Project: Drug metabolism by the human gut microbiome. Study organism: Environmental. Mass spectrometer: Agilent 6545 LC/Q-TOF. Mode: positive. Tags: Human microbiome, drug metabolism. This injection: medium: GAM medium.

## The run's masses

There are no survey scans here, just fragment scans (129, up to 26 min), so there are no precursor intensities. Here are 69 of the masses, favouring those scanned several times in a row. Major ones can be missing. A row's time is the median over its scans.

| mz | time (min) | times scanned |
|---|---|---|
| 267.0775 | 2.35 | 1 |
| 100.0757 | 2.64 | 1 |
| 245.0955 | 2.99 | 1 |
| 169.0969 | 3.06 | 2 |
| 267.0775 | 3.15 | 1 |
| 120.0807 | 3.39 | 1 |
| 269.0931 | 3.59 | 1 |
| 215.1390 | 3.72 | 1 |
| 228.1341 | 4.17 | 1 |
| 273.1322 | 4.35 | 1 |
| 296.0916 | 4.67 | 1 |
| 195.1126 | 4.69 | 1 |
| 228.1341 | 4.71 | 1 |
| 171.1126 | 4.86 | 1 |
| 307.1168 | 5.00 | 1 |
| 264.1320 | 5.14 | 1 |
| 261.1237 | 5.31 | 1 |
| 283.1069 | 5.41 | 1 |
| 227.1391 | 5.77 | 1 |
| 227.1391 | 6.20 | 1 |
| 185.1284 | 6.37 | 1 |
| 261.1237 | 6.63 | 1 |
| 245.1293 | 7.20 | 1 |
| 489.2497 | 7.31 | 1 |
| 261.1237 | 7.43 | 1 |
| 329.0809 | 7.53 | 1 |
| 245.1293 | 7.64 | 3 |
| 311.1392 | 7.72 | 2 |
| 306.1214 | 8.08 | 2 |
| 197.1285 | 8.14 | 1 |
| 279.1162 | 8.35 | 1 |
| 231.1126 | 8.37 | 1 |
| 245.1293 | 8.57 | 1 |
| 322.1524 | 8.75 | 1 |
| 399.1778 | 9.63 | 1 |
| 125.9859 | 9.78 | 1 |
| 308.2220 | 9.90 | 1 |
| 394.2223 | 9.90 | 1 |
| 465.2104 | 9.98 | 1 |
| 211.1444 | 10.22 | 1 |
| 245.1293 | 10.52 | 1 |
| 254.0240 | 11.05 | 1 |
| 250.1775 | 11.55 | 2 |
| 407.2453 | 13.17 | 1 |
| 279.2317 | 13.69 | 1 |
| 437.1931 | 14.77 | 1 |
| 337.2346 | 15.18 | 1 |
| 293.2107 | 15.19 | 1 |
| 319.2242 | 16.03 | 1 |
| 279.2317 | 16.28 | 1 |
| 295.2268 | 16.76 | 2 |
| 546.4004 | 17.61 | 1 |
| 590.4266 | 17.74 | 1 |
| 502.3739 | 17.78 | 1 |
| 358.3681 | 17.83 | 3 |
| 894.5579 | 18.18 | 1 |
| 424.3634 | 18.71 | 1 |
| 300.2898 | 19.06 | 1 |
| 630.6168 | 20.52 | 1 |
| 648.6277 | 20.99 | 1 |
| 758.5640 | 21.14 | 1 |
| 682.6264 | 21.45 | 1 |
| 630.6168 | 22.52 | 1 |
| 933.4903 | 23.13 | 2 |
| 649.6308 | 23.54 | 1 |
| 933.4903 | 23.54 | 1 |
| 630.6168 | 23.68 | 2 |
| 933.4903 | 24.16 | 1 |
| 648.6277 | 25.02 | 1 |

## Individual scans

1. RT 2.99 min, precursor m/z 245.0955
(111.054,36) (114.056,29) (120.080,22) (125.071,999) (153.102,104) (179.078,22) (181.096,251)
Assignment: Ion C10H17N2O3S+, likely [M+H]+ of C10H16N2O3S; structure open.
Peak formulas, by exact mass:
- 125.071 = C6H9N2O+
- 153.102 = C8H13N2O+
- 181.096 = C9H13N2O2+
Candidates for C10H16N2O3S [M+H]+, with the chance of each:
- 0.14 Cyclo(L-Pro-OMet), C[S+]([O-])CCC1NC(=O)C2CCCN2C1=O
- 0.86 none of these

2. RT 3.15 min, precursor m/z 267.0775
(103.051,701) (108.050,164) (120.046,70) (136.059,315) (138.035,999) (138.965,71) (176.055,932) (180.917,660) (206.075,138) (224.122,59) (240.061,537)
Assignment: Ion C10H16N2NaO3S+, likely [M+Na]+ of C10H16N2O3S; structure open. Another ion of the same compound would help confirm this.
Peak formulas, by exact mass:
- 120.046 = C4H10NOS+
- 138.035 = C5H9NNaS+

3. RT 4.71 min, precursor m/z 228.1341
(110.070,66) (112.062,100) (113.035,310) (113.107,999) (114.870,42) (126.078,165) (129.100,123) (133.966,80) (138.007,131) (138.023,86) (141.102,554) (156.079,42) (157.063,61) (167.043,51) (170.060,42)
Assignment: Ion C10H18N3O3+, likely [M+H]+ of C10H17N3O3; structure open.
Peak formulas, by exact mass:
- 110.070 = C5H8N3+
- 113.035 = C4H5N2O2+
- 113.107 = C6H13N2+
- 141.102 = C7H13N2O+
Candidates for C10H17N3O3 [M+H]+, with the chance of each:
- 0.09 CC(C)CC1NC(=O)C(CC(N)=O)NC1=O
- 0.08 Cordycedipeptide A, CCC(C)C1NC(=O)C(CC(N)=O)NC1=O
- 0.83 none of these

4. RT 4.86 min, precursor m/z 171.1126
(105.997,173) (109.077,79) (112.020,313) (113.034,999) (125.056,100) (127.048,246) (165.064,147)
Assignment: Ion C8H15N2O2+, likely [M+H]+ of C8H14N2O2; structure open.
Peak formulas, by exact mass:
- 109.077 = C6H9N2+
- 113.034 = C4H5N2O2+

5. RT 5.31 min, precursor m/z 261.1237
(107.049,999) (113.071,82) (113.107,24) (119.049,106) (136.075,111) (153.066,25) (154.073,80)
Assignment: [M+H]+ of C14H16N2O3. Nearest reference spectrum cyclo(tyrosyl-prolyl), O=C1NC(Cc2ccc(O)cc2)C(=O)N2CCCC12; the fit is partial, so an isomer is as likely.
Peak formulas, by exact mass:
- 107.049 = C7H7O+
- 113.071 = C5H9N2O+
- 119.049 = C8H7O+
- 136.075 = C8H10NO+
- 153.066 = C7H9N2O2+

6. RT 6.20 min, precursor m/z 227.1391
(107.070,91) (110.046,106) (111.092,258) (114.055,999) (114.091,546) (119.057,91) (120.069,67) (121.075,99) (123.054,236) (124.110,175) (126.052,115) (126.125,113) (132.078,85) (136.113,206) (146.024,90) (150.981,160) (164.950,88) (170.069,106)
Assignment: Ion C11H19N2O3+, likely [M+H]+ of C11H18N2O3; structure open.
Peak formulas, by exact mass:
- 107.070 = C4H11O3+
- 111.092 = C6H11N2+
- 114.055 = C5H8NO2+
- 114.091 = C6H12NO+
- 121.075 = C7H9N2+
- 123.054 = C6H7N2O+
- 136.113 = C9H14N+
Candidates for C11H18N2O3 [M+H]+, with the chance of each:
- 0.08 cyclo(L-Leu-L-4-Hyp), CC(C)CC1NC(=O)C2CC(O)CN2C1=O
- 0.05 CC(C)CC1NC(=O)C2C(O)CCN2C1=O
- 0.87 none of these

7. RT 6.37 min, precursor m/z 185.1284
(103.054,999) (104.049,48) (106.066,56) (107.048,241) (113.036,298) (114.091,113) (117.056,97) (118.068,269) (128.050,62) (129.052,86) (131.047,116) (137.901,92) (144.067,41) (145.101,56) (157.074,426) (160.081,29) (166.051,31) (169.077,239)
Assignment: Ion C9H17N2O2+, likely [M+H]+ of C9H16N2O2; structure open.
Peak formulas, by exact mass:
- 103.054 = C8H7+
- 104.049 = C7H6N+
- 107.048 = C7H7O+
- 114.091 = C6H12NO+

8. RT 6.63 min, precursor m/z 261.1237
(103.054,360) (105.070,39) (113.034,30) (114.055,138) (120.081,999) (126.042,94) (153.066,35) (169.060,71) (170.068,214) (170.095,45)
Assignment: Level 3: C14H16N2O3 | [M+H]+ | cyclo(Phe-4-Hyp) or isomer | O=C1NC(Cc2ccccc2)C(=O)N2CC(O)CC12.
Peak formulas, by exact mass:
- 103.054 = C8H7+
- 105.070 = C8H9+
- 113.034 = C4H5N2O2+
- 114.055 = C5H8NO2+
- 120.081 = C8H10N+
- 153.066 = C7H9N2O2+
- 169.060 = C7H9N2O3+

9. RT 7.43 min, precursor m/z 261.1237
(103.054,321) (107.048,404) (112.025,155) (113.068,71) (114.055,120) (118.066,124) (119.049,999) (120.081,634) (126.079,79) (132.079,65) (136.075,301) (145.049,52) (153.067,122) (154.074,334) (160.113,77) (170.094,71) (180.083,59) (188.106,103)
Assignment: Likely cyclo(tyrosyl-prolyl), O=C1NC(Cc2ccc(O)cc2)C(=O)N2CCCC12 or a close isomer (C14H16N2O3, [M+H]+).
Peak formulas, by exact mass:
- 103.054 = C8H7+
- 107.048 = C7H7O+
- 114.055 = C5H8NO2+
- 119.049 = C8H7O+
- 120.081 = C8H10N+
- 136.075 = C8H10NO+
- 188.106 = C12H14NO+
Candidates for C14H16N2O3 [M+H]+, with the chance of each:
- 0.48 cyclo(tyrosyl-prolyl), O=C1NC(Cc2ccc(O)cc2)C(=O)N2CCCC12
- 0.14 cyclo(-L-Phe-D-6-Hyp), O=C1C(Cc2ccccc2)N=C(O)C2(O)CCCN12
- 0.04 O=C1NC2CCCN(C2=O)C1Cc1ccc(O)cc1
- 0.04 cyclo(Phe-4-Hyp), O=C1C(Cc2ccccc2)N=C(O)C2CC(O)CN12
- 0.30 none of these

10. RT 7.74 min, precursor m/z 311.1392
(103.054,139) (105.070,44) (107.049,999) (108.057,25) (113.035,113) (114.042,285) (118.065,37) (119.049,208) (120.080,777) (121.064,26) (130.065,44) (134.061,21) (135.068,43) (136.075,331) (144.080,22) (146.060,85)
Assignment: Likely cyclo(L-Tyr-Phe), O=C1NC(Cc2ccc(O)cc2)C(=O)NC1Cc1ccccc1 or a close isomer (C18H18N2O3, [M+H]+).
Peak formulas, by exact mass:
- 103.054 = C8H7+
- 105.070 = C8H9+
- 107.049 = C7H7O+
- 113.035 = C4H5N2O2+
- 119.049 = C8H7O+
- 120.080 = C8H10N+
- 130.065 = C9H8N+
- 136.075 = C8H10NO+
- 146.060 = C9H8NO+

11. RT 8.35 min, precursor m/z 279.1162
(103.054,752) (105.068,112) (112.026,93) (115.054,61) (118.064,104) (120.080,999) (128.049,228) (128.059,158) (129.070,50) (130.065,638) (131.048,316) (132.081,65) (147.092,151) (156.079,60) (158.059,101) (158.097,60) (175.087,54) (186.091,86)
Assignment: Ion C14H19N2O2S+, likely [M+H]+ of C14H18N2O2S; structure open.
Peak formulas, by exact mass:
- 103.054 = C8H7+
- 105.068 = C8H9+
- 115.054 = C9H7+
- 118.064 = C8H8N+
- 120.080 = C8H10N+
- 128.049 = C9H6N+
- 129.070 = C10H9+
- 130.065 = C9H8N+
- 131.048 = C9H7O+
- 132.081 = C9H10N+
- 147.092 = C9H11N2+
- 156.079 = C11H10N+
- 158.059 = C10H8NO+
- 158.097 = C11H12N+
- 175.087 = C10H11N2O+
- 186.091 = C12H12NO+
Candidates for C14H18N2O2S [M+H]+, with the chance of each:
- 0.21 3-benzyl-6-(2-methylsulfanylethyl)piperazine-2,5-dione, CSCCC1NC(=O)C(Cc2ccccc2)NC1=O (in silico)
- 0.79 none of these

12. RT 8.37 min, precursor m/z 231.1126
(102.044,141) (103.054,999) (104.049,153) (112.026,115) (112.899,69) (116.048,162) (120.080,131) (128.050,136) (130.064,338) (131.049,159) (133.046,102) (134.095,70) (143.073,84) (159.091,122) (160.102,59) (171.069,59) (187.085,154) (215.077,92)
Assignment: Ion C13H15N2O2+, likely [M+H]+ of C13H14N2O2; structure open.
Peak formulas, by exact mass:
- 103.054 = C8H7+
- 104.049 = C7H6N+
- 116.048 = C8H6N+
- 120.080 = C8H10N+
- 128.050 = C9H6N+
- 130.064 = C9H8N+
- 131.049 = C9H7O+
- 134.095 = C9H12N+
- 159.091 = C10H11N2+
- 187.085 = C11H11N2O+

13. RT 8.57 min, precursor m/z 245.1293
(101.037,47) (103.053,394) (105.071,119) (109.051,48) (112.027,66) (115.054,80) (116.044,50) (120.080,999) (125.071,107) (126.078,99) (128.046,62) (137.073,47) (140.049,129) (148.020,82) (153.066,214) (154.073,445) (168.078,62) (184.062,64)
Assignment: Tentatively cyclo(L-Phe-D-Pro), O=C1NC(Cc2ccccc2)C(=O)N2CCCC12 or a related isomer (C14H16N2O2, [M+H]+).
Peak formulas, by exact mass:
- 101.037 = C8H5+
- 103.053 = C8H7+
- 105.071 = C8H9+
- 115.054 = C9H7+
- 120.080 = C8H10N+
- 125.071 = C6H9N2O+
- 140.049 = C10H6N+
- 153.066 = C7H9N2O2+

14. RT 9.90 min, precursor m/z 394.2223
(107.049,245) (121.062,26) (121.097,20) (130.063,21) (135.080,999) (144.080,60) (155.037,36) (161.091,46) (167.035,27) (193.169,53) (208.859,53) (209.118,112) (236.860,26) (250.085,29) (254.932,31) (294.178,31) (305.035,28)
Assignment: [M+NH4]+ of C21H28O6, probably Bisphenol A bis(2,3-dihydroxypropyl) ether, CC(C)(c1ccc(OCC(O)CO)cc1)c1ccc(OCC(O)CO)cc1.
Peak formulas, by exact mass:
- 107.049 = C7H7O+
- 135.080 = C9H11O+
Candidates for C21H28O6 [M+NH4]+, with the chance of each:
- 0.82 Bisphenol A bis(2,3-dihydroxypropyl) ether, CC(C)(c1ccc(OCC(O)CO)cc1)c1ccc(OCC(O)CO)cc1
- 0.05 CC(C)(c1ccc(OCCOCO)cc1)c1ccc(OCCOCO)cc1
- 0.13 none of these

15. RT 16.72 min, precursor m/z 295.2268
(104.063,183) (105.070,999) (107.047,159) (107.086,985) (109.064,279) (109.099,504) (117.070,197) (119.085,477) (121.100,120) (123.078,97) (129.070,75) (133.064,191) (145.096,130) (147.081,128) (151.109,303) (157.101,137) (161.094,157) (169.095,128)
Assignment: Ion C18H31O3+, likely [M+H]+ of C18H30O3; structure open.
Peak formulas, by exact mass:
- 105.070 = C8H9+
- 107.086 = C8H11+
- 109.064 = C7H9O+
- 109.099 = C8H13+
- 117.070 = C9H9+
- 119.085 = C9H11+
- 121.100 = C9H13+
- 129.070 = C10H9+
- 133.064 = C9H9O+
- 147.081 = C10H11O+
- 157.101 = C12H13+

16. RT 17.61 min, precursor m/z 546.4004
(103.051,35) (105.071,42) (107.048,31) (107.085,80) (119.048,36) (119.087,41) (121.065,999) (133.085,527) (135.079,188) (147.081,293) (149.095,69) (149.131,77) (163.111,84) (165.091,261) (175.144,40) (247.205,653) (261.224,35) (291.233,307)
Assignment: Ion C29H56NO8+, likely [M+NH4]+ of C29H52O8; structure open.
Peak formulas, by exact mass:
- 105.071 = C8H9+
- 107.085 = C8H11+
- 121.065 = C8H9O+
- 135.079 = C9H11O+
- 147.081 = C10H11O+
- 149.095 = C10H13O+
- 149.131 = C11H17+
- 163.111 = C11H15O+
- 165.091 = C10H13O2+
- 247.205 = C17H27O+
- 291.233 = C19H31O2+
Candidates for C29H52O8 [M+NH4]+, with the chance of each:
- 0.20 CCCCCCCCCc1ccc(OCCOCCOCCOCCOCCOCCOCCO)cc1
- 0.17 CCCCCCC(C)(C)c1ccc(OCCOCCOCCOCCOCCOCCOCCO)cc1
- 0.63 none of these

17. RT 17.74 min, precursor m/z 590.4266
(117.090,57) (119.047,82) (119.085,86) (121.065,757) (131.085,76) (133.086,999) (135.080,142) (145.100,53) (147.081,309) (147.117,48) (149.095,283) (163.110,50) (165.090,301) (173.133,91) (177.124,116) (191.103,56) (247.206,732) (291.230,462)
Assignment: Ion C31H60NO9+, likely [M+NH4]+ of C31H56O9; structure open.
Peak formulas, by exact mass:
- 117.090 = C6H13O2+
- 119.047 = C8H7O+
- 119.085 = C9H11+
- 121.065 = C8H9O+
- 131.085 = C10H11+
- 135.080 = C9H11O+
- 145.100 = C11H13+
- 147.081 = C10H11O+
- 147.117 = C11H15+
- 149.095 = C10H13O+
- 163.110 = C11H15O+
- 165.090 = C10H13O2+
- 173.133 = C13H17+
- 247.206 = C17H27O+
- 291.230 = C19H31O2+
Candidates for C31H56O9 [M+NH4]+, with the chance of each:
- 0.48 CCCCCCCCCc1ccc(OCCOCCOCCOCCOCCOCCOCCOCCO)cc1
- 0.04 CCC(C)CCC(CC)c1ccc(OCCOCCOCCOCCOCCOCCOCCOCCO)cc1
- 0.04 CCCCCCC(C)(C)c1ccc(OCCOCCOCCOCCOCCOCCOCCOCCO)cc1
- 0.03 CCCCC(CCCC)c1ccc(OCCOCCOCCOCCOCCOCCOCCOCCO)cc1
- 0.41 none of these

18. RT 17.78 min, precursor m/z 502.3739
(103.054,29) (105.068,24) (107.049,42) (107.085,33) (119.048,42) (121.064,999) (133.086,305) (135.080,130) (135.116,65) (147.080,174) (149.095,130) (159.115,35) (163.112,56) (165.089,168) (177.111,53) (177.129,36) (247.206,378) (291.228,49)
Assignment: Tentatively CCCCCCCCCc1ccc(OCCOCCOCCOCCOCCOCCO)cc1 (C27H48O7, [M+NH4]+).
Peak formulas, by exact mass:
- 107.049 = C7H7O+
- 119.048 = C8H7O+
- 121.064 = C8H9O+
- 135.080 = C9H11O+
- 135.116 = C10H15+
- 147.080 = C10H11O+
- 149.095 = C10H13O+
- 163.112 = C11H15O+
- 165.089 = C10H13O2+
- 247.206 = C17H27O+
Candidates for C27H48O7 [M+NH4]+, with the chance of each:
- 0.64 CCCCCCCCCc1ccc(OCCOCCOCCOCCOCCOCCO)cc1
- 0.36 none of these

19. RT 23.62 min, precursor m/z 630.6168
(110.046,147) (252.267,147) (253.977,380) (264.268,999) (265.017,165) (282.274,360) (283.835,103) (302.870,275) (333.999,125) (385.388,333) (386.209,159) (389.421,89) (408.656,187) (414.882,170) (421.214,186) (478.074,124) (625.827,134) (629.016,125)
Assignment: [M+H-H2O]+ of Cer 18:1;O2/24:1, C42H81NO3 (rule-based lipid annotation). Double-bond positions are not determined.
Peak formulas, by exact mass:
- 252.267 = C17H34N+
- 264.268 = C18H34N+

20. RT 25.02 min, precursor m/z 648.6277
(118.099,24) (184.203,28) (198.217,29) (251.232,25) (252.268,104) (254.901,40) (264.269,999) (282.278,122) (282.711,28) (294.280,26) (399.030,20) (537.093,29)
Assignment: Lipid: Cer 18:1;O2/24:1 (C42H81NO3, [M+H]+).
Peak formulas, by exact mass:
- 252.268 = C17H34N+
- 264.269 = C18H34N+
- 282.278 = C18H36NO+

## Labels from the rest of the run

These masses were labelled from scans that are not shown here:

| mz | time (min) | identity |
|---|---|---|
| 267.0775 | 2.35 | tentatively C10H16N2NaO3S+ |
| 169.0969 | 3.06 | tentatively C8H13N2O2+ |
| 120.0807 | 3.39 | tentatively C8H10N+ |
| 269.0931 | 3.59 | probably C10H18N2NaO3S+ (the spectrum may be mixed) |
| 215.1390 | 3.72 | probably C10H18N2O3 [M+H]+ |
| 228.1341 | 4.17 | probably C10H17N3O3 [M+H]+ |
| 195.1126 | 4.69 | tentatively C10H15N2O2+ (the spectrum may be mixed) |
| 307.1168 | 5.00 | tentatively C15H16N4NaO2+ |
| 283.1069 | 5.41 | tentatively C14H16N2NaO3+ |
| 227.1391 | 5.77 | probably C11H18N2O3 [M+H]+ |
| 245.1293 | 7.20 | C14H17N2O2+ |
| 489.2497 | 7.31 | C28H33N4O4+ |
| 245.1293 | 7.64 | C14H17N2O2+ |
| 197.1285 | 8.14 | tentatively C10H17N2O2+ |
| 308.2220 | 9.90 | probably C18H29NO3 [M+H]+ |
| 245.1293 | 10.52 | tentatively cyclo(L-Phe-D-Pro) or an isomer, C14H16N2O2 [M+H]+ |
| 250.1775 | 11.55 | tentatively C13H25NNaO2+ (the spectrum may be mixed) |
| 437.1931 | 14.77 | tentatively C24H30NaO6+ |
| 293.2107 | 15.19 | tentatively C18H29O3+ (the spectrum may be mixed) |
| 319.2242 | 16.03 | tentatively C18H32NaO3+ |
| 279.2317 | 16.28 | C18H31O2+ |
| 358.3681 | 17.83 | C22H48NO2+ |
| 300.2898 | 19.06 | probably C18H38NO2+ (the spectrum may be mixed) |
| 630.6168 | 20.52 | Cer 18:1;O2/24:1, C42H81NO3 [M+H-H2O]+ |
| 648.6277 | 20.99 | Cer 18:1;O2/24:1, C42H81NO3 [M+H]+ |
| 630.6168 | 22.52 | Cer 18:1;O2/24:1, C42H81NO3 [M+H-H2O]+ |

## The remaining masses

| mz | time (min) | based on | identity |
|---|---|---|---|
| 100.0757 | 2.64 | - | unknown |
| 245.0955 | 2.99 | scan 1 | probably C10H16N2O3S [M+H]+ |
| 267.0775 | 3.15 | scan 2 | probably C10H16N2O3S [M+Na]+ |
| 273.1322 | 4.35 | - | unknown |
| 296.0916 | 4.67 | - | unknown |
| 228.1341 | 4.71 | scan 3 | probably C10H17N3O3 [M+H]+ |
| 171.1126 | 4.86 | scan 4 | probably C8H14N2O2 [M+H]+ |
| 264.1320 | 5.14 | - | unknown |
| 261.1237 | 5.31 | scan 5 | tentatively cyclo(tyrosyl-prolyl) or an isomer, C14H16N2O3 [M+H]+ |
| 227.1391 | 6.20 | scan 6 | probably C11H18N2O3 [M+H]+ |
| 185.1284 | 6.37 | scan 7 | probably C9H16N2O2 [M+H]+ |
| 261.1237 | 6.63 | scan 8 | tentatively cyclo(Phe-4-Hyp) or an isomer, C14H16N2O3 [M+H]+ |
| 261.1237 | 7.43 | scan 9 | likely cyclo(tyrosyl-prolyl) or an isomer, C14H16N2O3 [M+H]+ |
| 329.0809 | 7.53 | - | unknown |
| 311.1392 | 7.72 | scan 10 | likely cyclo(L-Tyr-Phe) or an isomer, C18H18N2O3 [M+H]+ |
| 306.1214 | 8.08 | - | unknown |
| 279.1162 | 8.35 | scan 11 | probably C14H18N2O2S [M+H]+ |
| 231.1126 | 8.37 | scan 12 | probably C13H14N2O2 [M+H]+ |
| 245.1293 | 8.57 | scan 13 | tentatively cyclo(L-Phe-D-Pro) or an isomer, C14H16N2O2 [M+H]+ |
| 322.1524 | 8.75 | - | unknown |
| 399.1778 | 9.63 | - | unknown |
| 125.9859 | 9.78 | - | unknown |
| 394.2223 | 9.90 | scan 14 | likely Bisphenol A bis(2,3-dihydroxypropyl) ether, C21H28O6 [M+NH4]+, usually a lab contaminant |
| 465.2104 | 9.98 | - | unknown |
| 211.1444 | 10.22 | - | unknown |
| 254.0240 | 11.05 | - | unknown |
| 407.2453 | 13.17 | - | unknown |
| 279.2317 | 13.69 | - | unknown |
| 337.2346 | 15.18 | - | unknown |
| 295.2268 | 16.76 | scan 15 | probably C18H30O3 [M+H]+ |
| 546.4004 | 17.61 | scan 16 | probably C29H52O8 [M+NH4]+ |
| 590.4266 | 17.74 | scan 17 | probably C31H56O9 [M+NH4]+ |
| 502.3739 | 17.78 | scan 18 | tentatively CCCCCCCCCc1ccc(OCCOCCOCCOCCOCCOCCO)cc1, C27H48O7 [M+NH4]+, usually a lab contaminant |
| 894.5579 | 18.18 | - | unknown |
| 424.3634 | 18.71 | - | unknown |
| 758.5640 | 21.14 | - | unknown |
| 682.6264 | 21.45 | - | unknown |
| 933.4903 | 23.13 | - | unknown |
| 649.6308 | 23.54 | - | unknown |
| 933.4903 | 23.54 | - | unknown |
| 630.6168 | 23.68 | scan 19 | Cer 18:1;O2/24:1, C42H81NO3 [M+H-H2O]+ |
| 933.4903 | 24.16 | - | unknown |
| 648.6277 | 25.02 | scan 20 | Cer 18:1;O2/24:1, C42H81NO3 [M+H]+ |

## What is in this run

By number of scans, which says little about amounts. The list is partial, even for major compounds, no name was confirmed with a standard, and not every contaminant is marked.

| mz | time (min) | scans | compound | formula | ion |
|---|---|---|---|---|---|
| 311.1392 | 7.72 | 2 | likely cyclo(L-Tyr-Phe) or an isomer | C18H18N2O3 | [M+H]+ |
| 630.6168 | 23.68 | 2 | Cer 18:1;O2/24:1 | C42H81NO3 | [M+H-H2O]+ |
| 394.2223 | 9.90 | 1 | likely Bisphenol A bis(2,3-dihydroxypropyl) ether, usually a lab contaminant | C21H28O6 | [M+NH4]+ |
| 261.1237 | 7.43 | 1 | likely cyclo(tyrosyl-prolyl) or an isomer | C14H16N2O3 | [M+H]+ |
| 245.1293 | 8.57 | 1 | tentatively cyclo(L-Phe-D-Pro) or an isomer | C14H16N2O2 | [M+H]+ |
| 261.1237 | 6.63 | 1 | tentatively cyclo(Phe-4-Hyp) or an isomer | C14H16N2O3 | [M+H]+ |
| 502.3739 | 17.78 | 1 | tentatively CCCCCCCCCc1ccc(OCCOCCOCCOCCOCCOCCO)cc1, usually a lab contaminant | C27H48O7 | [M+NH4]+ |